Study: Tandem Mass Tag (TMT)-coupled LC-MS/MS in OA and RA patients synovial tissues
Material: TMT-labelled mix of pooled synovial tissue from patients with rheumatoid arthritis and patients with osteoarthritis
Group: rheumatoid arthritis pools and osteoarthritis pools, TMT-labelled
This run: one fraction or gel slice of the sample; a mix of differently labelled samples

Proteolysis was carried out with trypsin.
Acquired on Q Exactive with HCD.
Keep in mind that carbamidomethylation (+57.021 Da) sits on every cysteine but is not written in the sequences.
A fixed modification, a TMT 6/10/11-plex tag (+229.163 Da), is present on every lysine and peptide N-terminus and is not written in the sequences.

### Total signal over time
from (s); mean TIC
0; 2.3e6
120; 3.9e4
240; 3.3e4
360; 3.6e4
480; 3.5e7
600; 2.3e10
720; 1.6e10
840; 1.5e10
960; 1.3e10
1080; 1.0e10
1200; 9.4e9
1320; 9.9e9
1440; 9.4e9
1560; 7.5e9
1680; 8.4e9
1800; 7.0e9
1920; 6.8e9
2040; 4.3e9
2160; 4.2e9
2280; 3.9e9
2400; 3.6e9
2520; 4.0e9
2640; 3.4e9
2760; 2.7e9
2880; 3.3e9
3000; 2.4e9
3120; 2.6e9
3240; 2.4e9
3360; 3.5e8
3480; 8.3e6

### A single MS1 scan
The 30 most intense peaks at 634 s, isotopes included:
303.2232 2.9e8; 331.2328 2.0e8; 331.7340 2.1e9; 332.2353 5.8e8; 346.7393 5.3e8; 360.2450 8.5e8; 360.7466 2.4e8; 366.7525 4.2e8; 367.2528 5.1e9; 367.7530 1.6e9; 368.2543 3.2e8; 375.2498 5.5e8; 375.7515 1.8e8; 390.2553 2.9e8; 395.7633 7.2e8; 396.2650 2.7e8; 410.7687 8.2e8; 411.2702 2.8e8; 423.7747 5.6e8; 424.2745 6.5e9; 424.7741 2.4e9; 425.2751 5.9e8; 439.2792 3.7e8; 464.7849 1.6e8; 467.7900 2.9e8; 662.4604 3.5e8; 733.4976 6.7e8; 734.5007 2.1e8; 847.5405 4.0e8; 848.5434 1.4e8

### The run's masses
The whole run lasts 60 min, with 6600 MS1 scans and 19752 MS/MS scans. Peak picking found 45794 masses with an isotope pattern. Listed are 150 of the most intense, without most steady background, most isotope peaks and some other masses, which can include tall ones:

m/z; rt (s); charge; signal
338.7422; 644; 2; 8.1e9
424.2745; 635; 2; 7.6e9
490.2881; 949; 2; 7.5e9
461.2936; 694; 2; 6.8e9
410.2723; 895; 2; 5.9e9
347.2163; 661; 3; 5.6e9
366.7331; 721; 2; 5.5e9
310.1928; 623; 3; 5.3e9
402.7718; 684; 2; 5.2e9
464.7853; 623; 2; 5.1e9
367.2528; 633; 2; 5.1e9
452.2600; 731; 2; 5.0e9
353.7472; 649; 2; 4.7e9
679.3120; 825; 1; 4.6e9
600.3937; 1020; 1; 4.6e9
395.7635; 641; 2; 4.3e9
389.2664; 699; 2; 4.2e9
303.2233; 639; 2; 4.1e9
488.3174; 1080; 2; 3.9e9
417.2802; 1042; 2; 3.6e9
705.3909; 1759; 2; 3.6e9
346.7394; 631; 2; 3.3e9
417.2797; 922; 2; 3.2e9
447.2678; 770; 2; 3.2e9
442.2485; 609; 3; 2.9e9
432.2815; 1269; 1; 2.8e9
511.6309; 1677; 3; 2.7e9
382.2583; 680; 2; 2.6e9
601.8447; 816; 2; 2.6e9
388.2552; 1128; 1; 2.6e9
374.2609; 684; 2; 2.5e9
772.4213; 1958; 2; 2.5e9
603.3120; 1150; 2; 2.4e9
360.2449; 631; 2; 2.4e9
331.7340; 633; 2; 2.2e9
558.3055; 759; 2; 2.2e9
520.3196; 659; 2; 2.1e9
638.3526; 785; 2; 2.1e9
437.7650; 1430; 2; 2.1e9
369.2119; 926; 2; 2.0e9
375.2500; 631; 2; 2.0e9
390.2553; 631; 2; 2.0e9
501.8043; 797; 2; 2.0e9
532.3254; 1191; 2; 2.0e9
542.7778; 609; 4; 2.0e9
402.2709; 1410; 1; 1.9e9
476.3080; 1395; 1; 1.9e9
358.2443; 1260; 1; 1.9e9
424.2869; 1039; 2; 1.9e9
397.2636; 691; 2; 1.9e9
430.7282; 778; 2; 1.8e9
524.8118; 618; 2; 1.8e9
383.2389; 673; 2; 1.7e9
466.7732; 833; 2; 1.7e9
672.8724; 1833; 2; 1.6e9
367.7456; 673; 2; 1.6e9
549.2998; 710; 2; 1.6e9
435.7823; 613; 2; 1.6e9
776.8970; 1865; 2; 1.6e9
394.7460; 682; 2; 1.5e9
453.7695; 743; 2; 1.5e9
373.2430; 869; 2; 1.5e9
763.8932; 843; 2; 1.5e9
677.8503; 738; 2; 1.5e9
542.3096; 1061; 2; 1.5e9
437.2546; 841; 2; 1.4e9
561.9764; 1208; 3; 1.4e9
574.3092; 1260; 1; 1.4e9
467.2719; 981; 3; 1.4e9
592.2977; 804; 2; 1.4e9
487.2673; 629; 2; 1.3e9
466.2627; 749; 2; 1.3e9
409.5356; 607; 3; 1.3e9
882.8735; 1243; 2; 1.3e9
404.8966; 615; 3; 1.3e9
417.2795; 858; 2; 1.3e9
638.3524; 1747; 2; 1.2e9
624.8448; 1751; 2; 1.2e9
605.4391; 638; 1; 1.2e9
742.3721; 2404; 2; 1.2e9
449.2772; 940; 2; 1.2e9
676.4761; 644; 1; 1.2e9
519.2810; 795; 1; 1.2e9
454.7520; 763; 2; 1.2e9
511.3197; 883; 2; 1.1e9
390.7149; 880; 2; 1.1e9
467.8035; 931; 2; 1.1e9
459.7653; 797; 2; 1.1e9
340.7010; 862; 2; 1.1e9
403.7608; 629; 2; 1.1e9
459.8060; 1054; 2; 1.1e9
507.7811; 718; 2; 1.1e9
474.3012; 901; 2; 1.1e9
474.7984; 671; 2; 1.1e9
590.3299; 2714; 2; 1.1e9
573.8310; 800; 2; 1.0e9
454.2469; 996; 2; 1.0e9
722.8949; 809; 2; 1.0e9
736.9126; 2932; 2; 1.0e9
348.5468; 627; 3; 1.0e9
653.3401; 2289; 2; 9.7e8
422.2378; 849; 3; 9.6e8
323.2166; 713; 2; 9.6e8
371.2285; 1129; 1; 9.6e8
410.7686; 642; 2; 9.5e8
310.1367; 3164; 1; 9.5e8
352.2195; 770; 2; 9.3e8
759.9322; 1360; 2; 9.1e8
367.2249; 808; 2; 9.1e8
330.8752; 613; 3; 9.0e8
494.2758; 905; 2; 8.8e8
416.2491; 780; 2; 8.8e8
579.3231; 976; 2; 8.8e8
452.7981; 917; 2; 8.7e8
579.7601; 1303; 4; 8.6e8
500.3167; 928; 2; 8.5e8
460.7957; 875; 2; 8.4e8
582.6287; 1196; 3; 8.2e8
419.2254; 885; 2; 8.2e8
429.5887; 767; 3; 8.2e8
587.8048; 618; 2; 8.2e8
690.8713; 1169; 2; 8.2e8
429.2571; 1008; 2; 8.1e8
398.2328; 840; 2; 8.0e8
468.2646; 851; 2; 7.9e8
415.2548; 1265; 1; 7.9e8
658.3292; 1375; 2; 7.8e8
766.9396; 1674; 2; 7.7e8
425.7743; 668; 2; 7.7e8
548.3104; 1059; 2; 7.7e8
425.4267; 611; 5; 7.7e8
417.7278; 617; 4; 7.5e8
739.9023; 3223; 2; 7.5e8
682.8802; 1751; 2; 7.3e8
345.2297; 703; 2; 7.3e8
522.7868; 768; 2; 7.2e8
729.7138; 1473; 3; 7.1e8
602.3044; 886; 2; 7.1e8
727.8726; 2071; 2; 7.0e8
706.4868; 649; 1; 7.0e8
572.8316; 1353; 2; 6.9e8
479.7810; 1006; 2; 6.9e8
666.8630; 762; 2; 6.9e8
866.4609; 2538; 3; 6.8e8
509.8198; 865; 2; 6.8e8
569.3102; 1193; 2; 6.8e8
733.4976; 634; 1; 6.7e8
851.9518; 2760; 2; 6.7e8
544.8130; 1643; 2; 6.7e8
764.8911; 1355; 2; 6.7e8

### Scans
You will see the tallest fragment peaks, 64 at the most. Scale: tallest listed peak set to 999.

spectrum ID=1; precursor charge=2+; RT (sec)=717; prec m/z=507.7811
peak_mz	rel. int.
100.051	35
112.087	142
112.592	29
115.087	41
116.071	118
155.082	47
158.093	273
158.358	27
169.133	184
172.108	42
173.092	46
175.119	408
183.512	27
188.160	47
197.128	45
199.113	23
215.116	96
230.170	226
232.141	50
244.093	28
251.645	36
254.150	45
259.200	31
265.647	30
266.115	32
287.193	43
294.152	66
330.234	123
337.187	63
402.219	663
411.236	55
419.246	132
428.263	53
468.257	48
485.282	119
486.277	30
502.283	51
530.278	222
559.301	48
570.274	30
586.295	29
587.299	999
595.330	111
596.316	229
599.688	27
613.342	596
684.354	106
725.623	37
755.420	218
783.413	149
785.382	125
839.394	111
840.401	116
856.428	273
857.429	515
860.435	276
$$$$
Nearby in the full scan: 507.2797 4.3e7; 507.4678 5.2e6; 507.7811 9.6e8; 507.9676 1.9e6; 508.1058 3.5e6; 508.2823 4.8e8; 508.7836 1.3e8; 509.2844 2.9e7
Peak labels: 175.119 = y1, 232.141 = y2, 428.263 = y4, 485.282 = y5, 613.342 = y6, 287.193 = b1, 402.219 = b2, 530.278 = b3, 587.299 = b4, 684.354 = b5, 158.093 = y1-NH3, 215.116 = y2-NH3, 411.236 = y4-NH3, 468.257 = y5-NH3, 596.316 = y6-NH3, 570.274 = b4-NH3, 259.200 = a1, 502.283 = a3, 559.301 = a4, 155.082 = int. GP, 169.133 = int. PV-CO, 197.128 = int. PV, 244.093 = int. DQ, 254.150 = int. GPV, 112.087 = R-NH3 immonium, 230.170 = intact tag
ID: GDQGPVGR, confident

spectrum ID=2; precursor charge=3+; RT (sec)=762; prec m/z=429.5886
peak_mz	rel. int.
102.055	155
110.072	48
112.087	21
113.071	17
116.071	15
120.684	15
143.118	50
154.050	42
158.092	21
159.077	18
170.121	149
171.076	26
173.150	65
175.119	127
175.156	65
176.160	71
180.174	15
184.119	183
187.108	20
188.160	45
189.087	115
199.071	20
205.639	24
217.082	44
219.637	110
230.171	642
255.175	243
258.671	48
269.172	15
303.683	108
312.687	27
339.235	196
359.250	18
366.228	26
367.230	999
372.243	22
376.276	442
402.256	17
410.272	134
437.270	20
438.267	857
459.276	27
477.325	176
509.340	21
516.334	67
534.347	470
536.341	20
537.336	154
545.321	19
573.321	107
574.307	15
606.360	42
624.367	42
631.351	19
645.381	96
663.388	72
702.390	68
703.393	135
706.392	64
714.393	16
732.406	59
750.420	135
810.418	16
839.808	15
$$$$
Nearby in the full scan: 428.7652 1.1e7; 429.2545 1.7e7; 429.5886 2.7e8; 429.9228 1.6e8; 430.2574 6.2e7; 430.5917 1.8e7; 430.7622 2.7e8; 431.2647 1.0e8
Peak labels: 376.276 = y1, 477.325 = y2, 534.347 = y3, 663.388 = y4, 750.420 = y5, 367.230 = b1, 184.119 = b1(2+), 438.267 = b2, 219.637 = b2(2+), 537.336 = b3, 269.172 = b3(2+), 624.367 = b4, 312.687 = b4(2+), 359.250 = y1-NH3, 516.334 = y3-H2O, 258.671 = y3-H2O(2+), 645.381 = y4-H2O, 732.406 = y5-H2O, 606.360 = b4-H2O, 303.683 = b4-H2O(2+), 339.235 = a1, 410.272 = a2, 509.340 = a3, 159.077 = int. GT, 187.108 = int. VS, 189.087 = int. SE-CO, 199.071 = int. SE-H2O, 217.082 = int. SE, 102.055 = E immonium, 110.072 = H immonium, 230.171 = intact tag
ID: HAVSEGTK, confident

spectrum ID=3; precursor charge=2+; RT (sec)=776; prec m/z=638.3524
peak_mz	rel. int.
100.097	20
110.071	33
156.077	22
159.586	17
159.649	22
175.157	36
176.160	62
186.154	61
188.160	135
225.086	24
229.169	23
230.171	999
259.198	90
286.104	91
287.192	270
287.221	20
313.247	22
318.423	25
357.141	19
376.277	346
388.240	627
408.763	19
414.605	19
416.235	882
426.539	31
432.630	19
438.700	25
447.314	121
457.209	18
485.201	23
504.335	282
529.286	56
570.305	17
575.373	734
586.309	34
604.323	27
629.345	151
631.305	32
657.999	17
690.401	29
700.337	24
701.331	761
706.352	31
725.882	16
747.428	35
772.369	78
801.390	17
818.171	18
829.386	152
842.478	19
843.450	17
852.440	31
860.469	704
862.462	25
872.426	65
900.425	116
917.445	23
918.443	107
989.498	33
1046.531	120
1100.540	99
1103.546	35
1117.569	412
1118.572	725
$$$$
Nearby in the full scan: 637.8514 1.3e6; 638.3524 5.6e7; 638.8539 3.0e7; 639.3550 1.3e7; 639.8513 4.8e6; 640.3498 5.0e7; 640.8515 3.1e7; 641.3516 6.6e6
Peak labels: 376.277 = y1, 447.314 = y2, 504.335 = y3, 575.373 = y4, 690.401 = y5, 747.428 = y6, 860.469 = y7, 287.192 = b1, 416.235 = b2, 529.286 = b3, 586.309 = b4, 701.331 = b5, 772.369 = b6, 829.386 = b7, 900.425 = b8, 843.450 = y7-NH3, 259.198 = a1, 388.240 = a2, 629.345 = precursor-H2O(2+), 286.104 = int. P(+15.99)GD, 357.141 = int. P(+15.99)GDA, 485.201 = int. P(+15.99)GDAGA, 230.171 = intact tag
ID: GEP(+15.99)GDAGAK, fairly confident

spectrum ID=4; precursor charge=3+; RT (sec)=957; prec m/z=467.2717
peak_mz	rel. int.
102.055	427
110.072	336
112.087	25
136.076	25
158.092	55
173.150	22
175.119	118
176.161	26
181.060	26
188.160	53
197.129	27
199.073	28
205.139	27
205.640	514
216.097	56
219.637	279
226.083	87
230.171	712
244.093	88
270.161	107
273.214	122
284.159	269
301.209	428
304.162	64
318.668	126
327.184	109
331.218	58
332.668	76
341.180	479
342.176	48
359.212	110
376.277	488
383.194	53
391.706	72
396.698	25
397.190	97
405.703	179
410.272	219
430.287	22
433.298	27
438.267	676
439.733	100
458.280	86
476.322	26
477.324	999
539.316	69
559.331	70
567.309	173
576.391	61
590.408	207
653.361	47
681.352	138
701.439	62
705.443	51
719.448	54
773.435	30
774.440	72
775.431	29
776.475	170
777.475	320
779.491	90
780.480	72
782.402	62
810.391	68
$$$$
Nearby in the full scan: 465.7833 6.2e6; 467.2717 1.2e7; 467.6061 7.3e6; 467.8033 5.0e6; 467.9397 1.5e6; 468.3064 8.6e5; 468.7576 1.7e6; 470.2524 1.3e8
Peak labels: 376.277 = y1, 477.324 = y2, 590.408 = y3, 719.448 = y4, 301.209 = b1, 438.267 = b2, 219.637 = b2(2+), 567.309 = b3, 284.159 = b3(2+), 681.352 = b4, 341.180 = b4(2+), 810.391 = b5, 405.703 = b5(2+), 701.439 = y4-H2O, 332.668 = b4-NH3(2+), 396.698 = b5-H2O(2+), 397.190 = b5-NH3(2+), 273.214 = a1, 410.272 = a2, 539.316 = a3, 653.361 = a4, 782.402 = a5, 216.097 = int. EN-CO, 226.083 = int. EN-H2O, 244.093 = int. EN, 102.055 = E immonium, 110.072 = H immonium, 230.171 = intact tag
ID: AHENEITK, confident

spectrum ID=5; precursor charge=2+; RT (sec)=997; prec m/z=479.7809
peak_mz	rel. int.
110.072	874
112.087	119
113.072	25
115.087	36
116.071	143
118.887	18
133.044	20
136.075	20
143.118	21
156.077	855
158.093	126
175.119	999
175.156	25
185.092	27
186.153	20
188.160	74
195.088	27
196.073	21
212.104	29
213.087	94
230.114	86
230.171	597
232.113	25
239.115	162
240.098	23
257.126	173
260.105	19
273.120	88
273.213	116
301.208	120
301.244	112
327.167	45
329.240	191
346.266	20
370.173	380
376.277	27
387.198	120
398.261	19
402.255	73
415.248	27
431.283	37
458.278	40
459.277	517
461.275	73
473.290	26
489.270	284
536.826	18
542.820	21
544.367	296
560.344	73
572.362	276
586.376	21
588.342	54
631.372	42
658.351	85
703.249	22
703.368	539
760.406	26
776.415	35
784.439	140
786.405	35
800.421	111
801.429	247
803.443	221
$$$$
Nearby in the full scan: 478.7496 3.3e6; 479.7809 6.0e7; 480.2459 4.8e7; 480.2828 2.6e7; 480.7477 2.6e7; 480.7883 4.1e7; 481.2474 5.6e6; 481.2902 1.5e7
Peak labels: 175.119 = y1, 387.198 = y3, 658.351 = y6, 301.208 = b1, 402.255 = b2, 459.277 = b3, 572.362 = b4, 784.439 = b6, 158.093 = y1-NH3, 273.120 = y2-NH3, 370.173 = y3-NH3, 273.213 = a1, 431.283 = a3, 544.367 = a4, 112.087 = R-NH3 immonium, 230.171 = intact tag
ID: ATGIPDR, fairly confident

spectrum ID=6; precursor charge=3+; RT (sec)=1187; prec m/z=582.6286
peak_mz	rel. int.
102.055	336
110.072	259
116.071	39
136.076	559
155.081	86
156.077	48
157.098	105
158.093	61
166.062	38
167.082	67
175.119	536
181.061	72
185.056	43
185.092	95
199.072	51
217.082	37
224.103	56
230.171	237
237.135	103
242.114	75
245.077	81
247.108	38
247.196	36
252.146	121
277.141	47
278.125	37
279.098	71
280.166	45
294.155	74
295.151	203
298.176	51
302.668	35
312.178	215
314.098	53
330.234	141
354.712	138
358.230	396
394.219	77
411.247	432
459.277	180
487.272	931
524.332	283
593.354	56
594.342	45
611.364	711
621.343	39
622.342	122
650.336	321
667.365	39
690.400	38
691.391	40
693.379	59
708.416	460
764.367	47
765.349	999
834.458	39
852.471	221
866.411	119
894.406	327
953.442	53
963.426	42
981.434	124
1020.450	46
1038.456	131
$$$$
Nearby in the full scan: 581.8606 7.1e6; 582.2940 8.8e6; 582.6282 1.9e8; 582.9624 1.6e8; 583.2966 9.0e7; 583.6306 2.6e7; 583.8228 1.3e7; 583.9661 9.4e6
Peak labels: 175.119 = y1, 312.178 = y2, 411.247 = y3, 524.332 = y4, 611.364 = y5, 708.416 = y6, 354.712 = y6(2+), 852.471 = y8, 358.230 = b1, 487.272 = b2, 650.336 = b3, 894.406 = b5, 981.434 = b6, 1038.456 = b7, 158.093 = y1-NH3, 295.151 = y2-NH3, 394.219 = y3-NH3, 593.354 = y5-H2O, 594.342 = y5-NH3, 690.400 = y6-H2O, 691.391 = y6-NH3, 834.458 = y8-H2O, 963.426 = b6-H2O, 1020.450 = b7-H2O, 330.234 = a1, 459.277 = a2, 622.342 = a3, 866.411 = a5, 953.442 = a6, 155.081 = int. GP, 157.098 = int. PS-CO, 167.082 = int. PS-H2O, 185.092 = int. PS, 199.072 = int. ES-H2O, 217.082 = int. ES, 224.103 = int. SGP-H2O, 237.135 = int. VH, 242.114 = int. SGP, 245.077 = int. DE, 279.098 = int. YD, 280.166 = int. PSI-H2O, 298.176 = int. PSI, 102.055 = E immonium, 110.072 = H immonium, 136.076 = Y immonium, 230.171 = intact tag
ID: QEYDESGPSIVHR, confident

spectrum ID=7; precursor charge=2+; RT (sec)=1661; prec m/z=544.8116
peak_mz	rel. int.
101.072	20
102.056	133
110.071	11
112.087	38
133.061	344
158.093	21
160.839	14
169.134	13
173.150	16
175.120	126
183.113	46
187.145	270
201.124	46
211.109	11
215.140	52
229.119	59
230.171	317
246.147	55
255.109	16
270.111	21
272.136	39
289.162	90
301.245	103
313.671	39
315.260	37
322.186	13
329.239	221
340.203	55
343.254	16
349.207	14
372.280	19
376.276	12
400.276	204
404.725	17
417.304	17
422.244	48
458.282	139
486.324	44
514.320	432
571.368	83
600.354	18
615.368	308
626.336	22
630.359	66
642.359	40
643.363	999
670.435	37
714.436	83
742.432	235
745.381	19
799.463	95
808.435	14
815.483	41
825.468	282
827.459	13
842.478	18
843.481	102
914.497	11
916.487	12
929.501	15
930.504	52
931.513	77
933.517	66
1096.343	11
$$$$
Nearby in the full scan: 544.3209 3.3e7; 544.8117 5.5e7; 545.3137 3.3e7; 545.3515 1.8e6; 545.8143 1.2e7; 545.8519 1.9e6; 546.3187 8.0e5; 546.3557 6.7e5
Peak labels: 133.061 = y1, 246.147 = y2, 329.239 = b1, 400.276 = b2, 514.320 = b3, 643.363 = b4, 742.432 = b5, 843.481 = b6, 229.119 = y2-NH3, 626.336 = b4-NH3, 825.468 = b6-H2O, 301.245 = a1, 372.280 = a2, 486.324 = a3, 615.368 = a4, 714.436 = a5, 815.483 = a6, 183.113 = int. VT-H2O, 187.145 = int. TL-CO, 201.124 = int. VT, 215.140 = int. TL, 102.056 = E immonium, 230.171 = intact tag
ID: VANEVTLN, confident

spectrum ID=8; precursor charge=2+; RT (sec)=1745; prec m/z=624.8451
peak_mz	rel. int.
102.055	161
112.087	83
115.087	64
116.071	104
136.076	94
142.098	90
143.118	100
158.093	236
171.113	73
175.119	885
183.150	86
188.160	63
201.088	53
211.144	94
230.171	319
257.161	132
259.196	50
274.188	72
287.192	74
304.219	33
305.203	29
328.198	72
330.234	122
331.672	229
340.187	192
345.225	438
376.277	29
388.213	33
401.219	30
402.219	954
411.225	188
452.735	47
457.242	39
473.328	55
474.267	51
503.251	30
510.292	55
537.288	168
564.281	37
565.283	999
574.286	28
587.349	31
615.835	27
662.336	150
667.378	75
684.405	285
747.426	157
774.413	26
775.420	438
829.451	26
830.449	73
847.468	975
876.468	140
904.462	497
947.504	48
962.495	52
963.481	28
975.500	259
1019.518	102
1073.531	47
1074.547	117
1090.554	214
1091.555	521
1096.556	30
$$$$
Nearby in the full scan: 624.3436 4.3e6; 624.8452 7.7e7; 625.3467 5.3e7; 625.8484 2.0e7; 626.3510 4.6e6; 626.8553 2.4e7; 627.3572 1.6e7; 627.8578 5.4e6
Peak labels: 175.119 = y1, 274.188 = y2, 345.225 = y3, 474.267 = y4, 587.349 = y5, 684.405 = y6, 847.468 = y7, 962.495 = y8, 287.192 = b1, 402.219 = b2, 565.283 = b3, 662.336 = b4, 775.420 = b5, 904.462 = b6, 975.500 = b7, 158.093 = y1-NH3, 257.161 = y2-NH3, 328.198 = y3-NH3, 457.242 = y4-NH3, 667.378 = y6-NH3, 829.451 = y7-H2O, 830.449 = y7-NH3, 259.196 = a1, 537.288 = a3, 747.426 = a5, 876.468 = a6, 947.504 = a7, 615.835 = precursor-H2O(2+), 143.118 = int. AV-CO, 171.113 = int. AV, 183.150 = int. PL-CO, 201.088 = int. EA, 211.144 = int. PL, 340.187 = int. PLE, 411.225 = int. PLEA, 503.251 = int. YPLE, 510.292 = int. PLEAV, 102.055 = E immonium, 112.087 = R-NH3 immonium, 136.076 = Y immonium, 230.171 = intact tag
ID: GDYPLEAVR, confident

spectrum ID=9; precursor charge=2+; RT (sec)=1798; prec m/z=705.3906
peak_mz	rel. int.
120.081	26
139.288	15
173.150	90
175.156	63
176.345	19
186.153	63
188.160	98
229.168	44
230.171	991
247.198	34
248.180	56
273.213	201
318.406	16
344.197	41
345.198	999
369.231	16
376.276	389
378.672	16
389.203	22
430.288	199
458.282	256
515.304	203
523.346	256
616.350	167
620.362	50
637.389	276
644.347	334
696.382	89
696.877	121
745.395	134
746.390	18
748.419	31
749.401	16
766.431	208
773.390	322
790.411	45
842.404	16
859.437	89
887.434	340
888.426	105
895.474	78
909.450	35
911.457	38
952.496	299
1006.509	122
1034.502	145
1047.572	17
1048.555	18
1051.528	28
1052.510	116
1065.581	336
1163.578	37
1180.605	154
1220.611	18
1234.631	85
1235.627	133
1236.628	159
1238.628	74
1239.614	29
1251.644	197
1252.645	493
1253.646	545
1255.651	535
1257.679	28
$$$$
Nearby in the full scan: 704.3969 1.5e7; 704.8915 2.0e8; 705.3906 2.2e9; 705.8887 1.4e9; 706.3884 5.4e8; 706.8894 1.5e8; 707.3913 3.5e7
Peak labels: 376.276 = y1, 523.346 = y2, 637.389 = y3, 766.431 = y4, 895.474 = y5, 952.496 = y6, 1065.581 = y7, 345.198 = b1, 458.282 = b2, 515.304 = b3, 644.347 = b4, 773.390 = b5, 887.434 = b6, 1034.502 = b7, 620.362 = y3-NH3, 748.419 = y4-H2O, 749.401 = y4-NH3, 1047.572 = y7-H2O, 1048.555 = y7-NH3, 430.288 = a2, 616.350 = a4, 745.395 = a5, 859.437 = a6, 1006.509 = a7, 696.382 = precursor-H2O(2+), 696.877 = precursor-NH3(2+), 120.081 = F immonium, 230.171 = intact tag
ID: DLGEENFK, confident

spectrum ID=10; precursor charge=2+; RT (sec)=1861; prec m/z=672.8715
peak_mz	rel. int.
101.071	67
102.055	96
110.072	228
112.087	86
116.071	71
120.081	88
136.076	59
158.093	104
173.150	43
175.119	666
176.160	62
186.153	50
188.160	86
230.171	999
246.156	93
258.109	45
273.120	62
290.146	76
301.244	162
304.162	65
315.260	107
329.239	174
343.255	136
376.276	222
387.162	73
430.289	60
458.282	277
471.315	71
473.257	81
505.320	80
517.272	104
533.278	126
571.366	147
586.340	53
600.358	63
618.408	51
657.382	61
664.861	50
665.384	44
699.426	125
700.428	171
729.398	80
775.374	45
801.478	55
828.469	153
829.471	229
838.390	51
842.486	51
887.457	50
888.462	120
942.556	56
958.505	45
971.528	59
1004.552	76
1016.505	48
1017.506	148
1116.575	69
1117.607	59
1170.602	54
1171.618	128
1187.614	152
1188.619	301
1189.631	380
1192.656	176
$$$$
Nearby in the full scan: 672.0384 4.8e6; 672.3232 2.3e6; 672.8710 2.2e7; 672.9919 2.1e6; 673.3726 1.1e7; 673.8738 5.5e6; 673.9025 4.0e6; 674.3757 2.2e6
Peak labels: 175.119 = y1, 290.146 = y2, 517.272 = y4, 887.457 = y7, 1016.505 = y8, 329.239 = b1, 458.282 = b2, 571.366 = b3, 699.426 = b4, 828.469 = b5, 158.093 = y1-NH3, 273.120 = y2-NH3, 387.162 = y3-NH3, 301.244 = a1, 430.289 = a2, 101.071 = Q immonium, 102.055 = E immonium, 112.087 = R-NH3 immonium, 230.171 = intact tag
ID: VELQELNDR, confident

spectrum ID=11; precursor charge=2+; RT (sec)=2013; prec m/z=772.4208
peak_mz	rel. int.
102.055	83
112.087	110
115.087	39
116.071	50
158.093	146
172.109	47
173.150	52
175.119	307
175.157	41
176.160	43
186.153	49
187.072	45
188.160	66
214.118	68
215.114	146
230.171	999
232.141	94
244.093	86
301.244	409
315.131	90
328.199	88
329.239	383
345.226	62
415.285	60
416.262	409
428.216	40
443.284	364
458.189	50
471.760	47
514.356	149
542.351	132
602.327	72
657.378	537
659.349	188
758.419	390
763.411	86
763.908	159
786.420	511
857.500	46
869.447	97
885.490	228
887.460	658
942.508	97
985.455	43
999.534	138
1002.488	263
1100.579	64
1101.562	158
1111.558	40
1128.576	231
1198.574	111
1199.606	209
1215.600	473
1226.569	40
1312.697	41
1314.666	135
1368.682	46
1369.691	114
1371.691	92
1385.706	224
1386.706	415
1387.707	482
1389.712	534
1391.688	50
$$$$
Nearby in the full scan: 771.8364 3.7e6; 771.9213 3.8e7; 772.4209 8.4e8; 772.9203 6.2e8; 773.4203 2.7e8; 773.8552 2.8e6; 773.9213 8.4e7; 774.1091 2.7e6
Peak labels: 175.119 = y1, 232.141 = y2, 345.226 = y3, 416.262 = y4, 602.327 = y6, 659.349 = y7, 758.419 = y8, 887.460 = y9, 1002.488 = y10, 1101.562 = y11, 1215.600 = y12, 329.239 = b1, 443.284 = b2, 542.351 = b3, 657.378 = b4, 786.420 = b5, 885.490 = b6, 942.508 = b7, 999.534 = b8, 1128.576 = b9, 1199.606 = b10, 1312.697 = b11, 158.093 = y1-NH3, 215.114 = y2-NH3, 328.199 = y3-NH3, 869.447 = y9-H2O, 985.455 = y10-NH3, 1198.574 = y12-NH3, 1111.558 = b9-NH3, 301.244 = a1, 415.285 = a2, 514.356 = a3, 857.500 = a6, 1100.579 = a9, 763.411 = precursor-H2O(2+), 763.908 = precursor-NH3(2+), 187.072 = int. GE, 214.118 = int. NV, 244.093 = int. GGE, 315.131 = int. GGEA, 458.189 = int. NVDE, 102.055 = E immonium, 112.087 = R-NH3 immonium, 230.171 = intact tag
ID: VNVDEVGGEALGR, confident

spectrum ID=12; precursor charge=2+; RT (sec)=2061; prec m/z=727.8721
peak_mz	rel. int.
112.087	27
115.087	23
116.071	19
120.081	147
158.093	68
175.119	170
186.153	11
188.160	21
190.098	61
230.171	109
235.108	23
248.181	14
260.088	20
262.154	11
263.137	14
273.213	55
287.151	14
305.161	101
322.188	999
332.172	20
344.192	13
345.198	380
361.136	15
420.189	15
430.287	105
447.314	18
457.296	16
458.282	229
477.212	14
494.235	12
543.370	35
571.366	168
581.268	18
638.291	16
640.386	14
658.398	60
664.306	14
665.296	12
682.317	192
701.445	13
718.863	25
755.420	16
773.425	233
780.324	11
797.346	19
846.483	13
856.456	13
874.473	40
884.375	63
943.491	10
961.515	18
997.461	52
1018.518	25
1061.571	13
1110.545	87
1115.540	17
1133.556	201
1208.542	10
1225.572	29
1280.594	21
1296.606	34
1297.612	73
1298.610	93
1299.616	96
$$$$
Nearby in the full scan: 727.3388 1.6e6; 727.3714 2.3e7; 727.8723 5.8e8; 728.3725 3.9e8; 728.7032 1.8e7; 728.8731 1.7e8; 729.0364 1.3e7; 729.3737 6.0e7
Peak labels: 175.119 = y1, 322.188 = y2, 494.235 = y4, 581.268 = y5, 682.317 = y6, 797.346 = y7, 884.375 = y8, 997.461 = y9, 1110.545 = y10, 345.198 = b1, 458.282 = b2, 571.366 = b3, 658.398 = b4, 773.425 = b5, 874.473 = b6, 1018.518 = b8, 1133.556 = b9, 158.093 = y1-NH3, 305.161 = y2-NH3, 420.189 = y3-NH3, 477.212 = y4-NH3, 664.306 = y6-H2O, 665.296 = y6-NH3, 780.324 = y7-NH3, 640.386 = b4-H2O, 755.420 = b5-H2O, 856.456 = b6-H2O, 943.491 = b7-H2O, 1115.540 = b9-H2O, 430.287 = a2, 543.370 = a3, 846.483 = a6, 718.863 = precursor-H2O(2+), 260.088 = int. SGD, 361.136 = int. DTSG, 112.087 = R-NH3 immonium, 120.081 = F immonium, 230.171 = intact tag
ID: DIISDTSGDFR, confident

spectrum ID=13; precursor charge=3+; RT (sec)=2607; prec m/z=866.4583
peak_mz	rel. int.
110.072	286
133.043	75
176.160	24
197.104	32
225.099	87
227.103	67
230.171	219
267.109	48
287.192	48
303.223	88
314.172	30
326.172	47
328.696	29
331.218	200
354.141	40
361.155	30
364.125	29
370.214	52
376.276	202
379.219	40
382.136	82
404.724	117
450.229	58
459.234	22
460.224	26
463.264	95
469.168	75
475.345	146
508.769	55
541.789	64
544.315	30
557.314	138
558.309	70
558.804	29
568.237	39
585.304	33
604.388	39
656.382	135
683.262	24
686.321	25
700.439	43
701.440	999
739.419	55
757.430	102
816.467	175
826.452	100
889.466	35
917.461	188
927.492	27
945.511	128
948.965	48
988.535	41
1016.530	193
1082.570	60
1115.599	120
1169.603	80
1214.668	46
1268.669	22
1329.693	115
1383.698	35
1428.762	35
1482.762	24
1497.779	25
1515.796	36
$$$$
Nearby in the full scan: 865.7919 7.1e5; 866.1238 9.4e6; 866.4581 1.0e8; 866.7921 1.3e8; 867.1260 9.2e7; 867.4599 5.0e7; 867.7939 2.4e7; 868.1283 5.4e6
Peak labels: 376.276 = y1, 475.345 = y2, 604.388 = y3, 701.440 = y4, 816.467 = y5, 945.511 = y6, 1082.570 = y7, 541.789 = y7(2+), 1169.603 = y8, 585.304 = y8(2+), 1268.669 = y9, 1383.698 = y10, 1482.762 = y11, 331.218 = b1, 557.314 = b3, 656.382 = b4, 757.430 = b5, 917.461 = b6, 1016.530 = b7, 1115.599 = b8, 1214.668 = b9, 1329.693 = b10, 1428.762 = b11, 1515.796 = b12, 948.965 = b15(2+), 927.492 = y6-H2O, 739.419 = b5-H2O, 1497.779 = b12-H2O, 303.223 = a1, 889.466 = a6, 988.535 = a7, 197.104 = int. SH-CO, 225.099 = int. SH, 227.103 = int. PE, 267.109 = int. HE, 314.172 = int. VVD, 326.172 = int. PEV, 354.141 = int. SHE, 361.155 = int. VTC, 364.125 = int. HED-H2O, 382.136 = int. HED, 460.224 = int. VTCV, 469.168 = int. SHED, 686.321 = int. PEVTCV, 110.072 = H immonium, 133.043 = C(cam) immonium, 230.171 = intact tag
ID: TPEVTCVVVDVSHEDPEVK, confident

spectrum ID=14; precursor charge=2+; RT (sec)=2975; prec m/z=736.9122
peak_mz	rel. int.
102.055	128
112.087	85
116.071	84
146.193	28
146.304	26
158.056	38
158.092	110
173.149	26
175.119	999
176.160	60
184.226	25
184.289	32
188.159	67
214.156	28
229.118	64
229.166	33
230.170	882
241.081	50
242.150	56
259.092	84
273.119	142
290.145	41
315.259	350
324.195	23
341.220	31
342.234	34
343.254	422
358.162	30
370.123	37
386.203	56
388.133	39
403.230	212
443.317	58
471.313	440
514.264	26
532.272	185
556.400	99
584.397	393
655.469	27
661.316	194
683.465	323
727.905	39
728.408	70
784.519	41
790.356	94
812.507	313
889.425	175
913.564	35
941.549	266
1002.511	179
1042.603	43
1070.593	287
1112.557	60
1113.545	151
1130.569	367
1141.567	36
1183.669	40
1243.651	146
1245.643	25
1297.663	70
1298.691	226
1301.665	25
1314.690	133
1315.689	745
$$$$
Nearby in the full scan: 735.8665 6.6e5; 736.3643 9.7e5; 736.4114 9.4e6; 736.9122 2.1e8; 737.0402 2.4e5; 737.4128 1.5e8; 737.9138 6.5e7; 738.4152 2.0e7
Peak labels: 175.119 = y1, 290.145 = y2, 403.230 = y3, 532.272 = y4, 661.316 = y5, 790.356 = y6, 889.425 = y7, 1002.511 = y8, 1130.569 = y9, 343.254 = b1, 471.313 = b2, 584.397 = b3, 683.465 = b4, 812.507 = b5, 941.549 = b6, 1070.593 = b7, 1183.669 = b8, 158.092 = y1-NH3, 273.119 = y2-NH3, 386.203 = y3-NH3, 514.264 = y4-H2O, 1112.557 = y9-H2O, 1113.545 = y9-NH3, 315.259 = a1, 443.317 = a2, 556.400 = a3, 655.469 = a4, 1042.603 = a7, 727.905 = precursor-H2O(2+), 214.156 = int. QL-CO, 229.118 = int. VE, 241.081 = int. EE-H2O, 242.150 = int. QL, 259.092 = int. EE, 341.220 = int. QLV, 358.162 = int. VEE, 370.123 = int. EEE-H2O, 388.133 = int. EEE, 102.055 = E immonium, 112.087 = R-NH3 immonium, 230.170 = intact tag
ID: IQLVEEELDR, confident

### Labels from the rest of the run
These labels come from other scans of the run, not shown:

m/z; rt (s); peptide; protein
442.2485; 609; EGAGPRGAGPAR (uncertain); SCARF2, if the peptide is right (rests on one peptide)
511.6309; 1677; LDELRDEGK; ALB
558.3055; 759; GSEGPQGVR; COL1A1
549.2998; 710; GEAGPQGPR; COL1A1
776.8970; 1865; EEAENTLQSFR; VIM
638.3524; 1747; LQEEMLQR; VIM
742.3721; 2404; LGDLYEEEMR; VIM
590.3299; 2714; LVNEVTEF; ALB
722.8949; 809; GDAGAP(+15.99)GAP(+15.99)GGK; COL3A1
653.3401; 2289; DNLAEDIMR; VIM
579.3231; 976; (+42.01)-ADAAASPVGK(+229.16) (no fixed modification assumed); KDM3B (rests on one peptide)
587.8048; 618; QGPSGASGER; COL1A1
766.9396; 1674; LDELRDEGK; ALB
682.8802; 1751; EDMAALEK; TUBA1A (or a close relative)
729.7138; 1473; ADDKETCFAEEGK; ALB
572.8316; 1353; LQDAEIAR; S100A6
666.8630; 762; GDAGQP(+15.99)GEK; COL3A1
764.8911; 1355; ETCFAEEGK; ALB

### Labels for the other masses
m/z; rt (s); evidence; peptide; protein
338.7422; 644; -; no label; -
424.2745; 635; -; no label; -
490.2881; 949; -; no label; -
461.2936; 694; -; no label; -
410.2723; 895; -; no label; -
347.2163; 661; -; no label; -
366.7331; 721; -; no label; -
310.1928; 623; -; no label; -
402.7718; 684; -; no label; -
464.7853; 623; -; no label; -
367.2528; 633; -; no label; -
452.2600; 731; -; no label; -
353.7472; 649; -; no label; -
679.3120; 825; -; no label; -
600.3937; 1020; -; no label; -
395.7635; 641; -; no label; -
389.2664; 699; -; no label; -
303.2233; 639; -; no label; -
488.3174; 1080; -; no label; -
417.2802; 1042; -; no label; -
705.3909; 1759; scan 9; DLGEENFK; ALB
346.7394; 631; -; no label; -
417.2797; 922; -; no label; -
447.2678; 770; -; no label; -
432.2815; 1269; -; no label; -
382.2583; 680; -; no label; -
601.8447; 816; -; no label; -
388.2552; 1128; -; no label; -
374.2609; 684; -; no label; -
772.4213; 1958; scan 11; VNVDEVGGEALGR; HBB (or a close relative)
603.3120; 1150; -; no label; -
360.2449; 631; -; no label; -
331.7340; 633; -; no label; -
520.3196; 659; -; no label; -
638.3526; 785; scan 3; GEP(+15.99)GDAGAK; COL1A1
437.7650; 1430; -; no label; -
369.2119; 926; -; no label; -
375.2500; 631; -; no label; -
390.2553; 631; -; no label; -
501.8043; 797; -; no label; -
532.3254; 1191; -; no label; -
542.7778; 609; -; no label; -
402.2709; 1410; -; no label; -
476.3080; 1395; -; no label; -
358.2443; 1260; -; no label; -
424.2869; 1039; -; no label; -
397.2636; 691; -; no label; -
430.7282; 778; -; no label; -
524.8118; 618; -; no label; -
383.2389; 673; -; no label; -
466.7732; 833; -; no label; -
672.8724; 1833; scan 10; VELQELNDR; VIM (or a close relative)
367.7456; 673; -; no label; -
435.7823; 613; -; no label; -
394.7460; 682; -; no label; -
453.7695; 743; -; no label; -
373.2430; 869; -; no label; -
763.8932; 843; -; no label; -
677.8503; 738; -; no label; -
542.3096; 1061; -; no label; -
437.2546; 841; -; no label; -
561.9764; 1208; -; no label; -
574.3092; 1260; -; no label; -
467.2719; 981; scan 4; AHENEITK; DCN
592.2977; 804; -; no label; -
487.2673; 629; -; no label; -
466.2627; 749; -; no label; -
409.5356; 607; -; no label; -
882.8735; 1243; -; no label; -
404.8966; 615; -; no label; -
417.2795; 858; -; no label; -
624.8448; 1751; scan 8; GDYPLEAVR; PKM
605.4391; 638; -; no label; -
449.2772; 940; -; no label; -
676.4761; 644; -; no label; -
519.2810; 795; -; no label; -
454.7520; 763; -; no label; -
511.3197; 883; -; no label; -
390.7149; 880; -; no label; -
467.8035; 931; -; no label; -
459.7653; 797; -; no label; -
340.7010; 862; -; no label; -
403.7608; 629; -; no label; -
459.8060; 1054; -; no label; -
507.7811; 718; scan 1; GDQGPVGR; COL1A2
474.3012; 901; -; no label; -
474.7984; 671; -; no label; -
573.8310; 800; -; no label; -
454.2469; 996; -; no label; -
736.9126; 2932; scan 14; IQLVEEELDR; TPM1 (or a close relative)
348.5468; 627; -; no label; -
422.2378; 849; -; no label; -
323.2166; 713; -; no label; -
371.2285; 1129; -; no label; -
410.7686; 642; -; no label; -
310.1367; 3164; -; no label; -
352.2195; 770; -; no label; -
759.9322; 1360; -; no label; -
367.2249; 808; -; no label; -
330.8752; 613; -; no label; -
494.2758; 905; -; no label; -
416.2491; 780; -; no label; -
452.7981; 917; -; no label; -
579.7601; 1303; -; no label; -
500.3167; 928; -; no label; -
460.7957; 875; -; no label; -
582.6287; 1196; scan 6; QEYDESGPSIVHR; ACTG1 (or a close relative)
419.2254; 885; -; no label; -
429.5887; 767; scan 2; HAVSEGTK; H2BC5 (or a close relative)
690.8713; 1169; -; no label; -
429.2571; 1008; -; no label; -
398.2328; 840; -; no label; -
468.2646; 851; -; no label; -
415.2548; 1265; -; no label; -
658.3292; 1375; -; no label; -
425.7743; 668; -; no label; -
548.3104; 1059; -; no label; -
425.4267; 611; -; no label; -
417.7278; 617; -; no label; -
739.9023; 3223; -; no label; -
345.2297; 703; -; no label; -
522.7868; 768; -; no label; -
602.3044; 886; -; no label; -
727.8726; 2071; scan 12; DIISDTSGDFR; ANXA2 (or a close relative)
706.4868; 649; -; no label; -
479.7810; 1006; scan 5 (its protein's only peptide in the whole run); ATGIPDR; IGKV3-20 (or a close relative) (rests on one peptide)
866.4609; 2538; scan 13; TPEVTCVVVDVSHEDPEVK; Immunoglobulin gamma-1 heavy chain (P0DOX5) (or a close relative)
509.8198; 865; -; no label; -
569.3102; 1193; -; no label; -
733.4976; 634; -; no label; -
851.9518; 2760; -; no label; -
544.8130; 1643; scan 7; VANEVTLN; LUM

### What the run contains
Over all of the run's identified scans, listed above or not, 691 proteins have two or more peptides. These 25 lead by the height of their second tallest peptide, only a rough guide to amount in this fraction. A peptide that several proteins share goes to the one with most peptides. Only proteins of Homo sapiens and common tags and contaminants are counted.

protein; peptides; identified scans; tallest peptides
Albumin (ALB, P02768); 34; 126; 3.6e9 2.7e9 1.1e9
Collagen alpha-1(I) chain (COL1A1, P02452); 22; 38; 2.2e9 2.1e9 1.6e9
Vimentin (VIM, P08670); 28; 107; 1.6e9 1.6e9 1.2e9
Actin, cytoplasmic 2 (ACTG1, P63261); 9; 21; 1.0e9 8.2e8 1.4e8
Histone H2B type 1-D (H2BC5, P58876) (or a close relative); 2; 3; 3.3e9 8.2e8
Collagen alpha-1(III) chain (COL3A1, P02461); 17; 29; 1.0e9 6.9e8 5.4e8
Prelamin-A/C (LMNA, P02545); 19; 37; 5.7e8 5.4e8 3.5e8
Collagen alpha-3(VI) chain (COL6A3, P12111); 32; 60; 6.6e8 5.1e8 5.0e8
Fibrinogen gamma chain (FGG, P02679); 9; 19; 5.3e8 4.8e8 4.4e8
Myosin-1 (MYH1, P12882); 46; 99; 4.7e8 4.0e8 3.8e8
Collagen alpha-1(VI) chain (COL6A1, P12109); 17; 25; 4.0e8 3.5e8 1.3e8
Collagen alpha-2(I) chain (COL1A2, P08123); 11; 11; 1.1e9 3.2e8 2.3e8
Serotransferrin (TF, P02787); 13; 34; 3.2e8 2.8e8 1.7e8
Lumican (LUM, P51884); 7; 11; 6.7e8 2.6e8 2.3e7
Elongation factor 1-alpha 1 (EEF1A1, P68104) (or a close relative); 3; 3; 4.2e8 2.5e8 1.1e7
Myosin-9 (MYH9, P35579); 43; 80; 2.3e8 2.2e8 1.6e8
Filamin-A (FLNA, P21333); 26; 33; 4.3e8 2.1e8 2.0e8
Protein S100-A6 (S100A6, P06703); 2; 4; 6.9e8 2.1e8
Decorin (DCN, P07585); 2; 3; 1.4e9 2.1e8
Fibrinogen beta chain (FGB, P02675); 15; 63; 2.5e8 2.0e8 3.2e7
Calmodulin-1 (CALM1, P0DP23); 5; 11; 2.6e8 2.0e8 7.1e7
Fructose-bisphosphate aldolase A (ALDOA, P04075); 3; 4; 3.2e8 2.0e8 2.1e7
Alpha-1-antitrypsin (SERPINA1, P01009); 7; 24; 2.2e8 1.9e8 1.8e8
Fibronectin (FN1, P02751); 25; 36; 2.8e8 1.8e8 1.3e8
Tropomyosin alpha-1 chain (TPM1, P09493); 15; 27; 1.0e9 1.8e8 1.0e8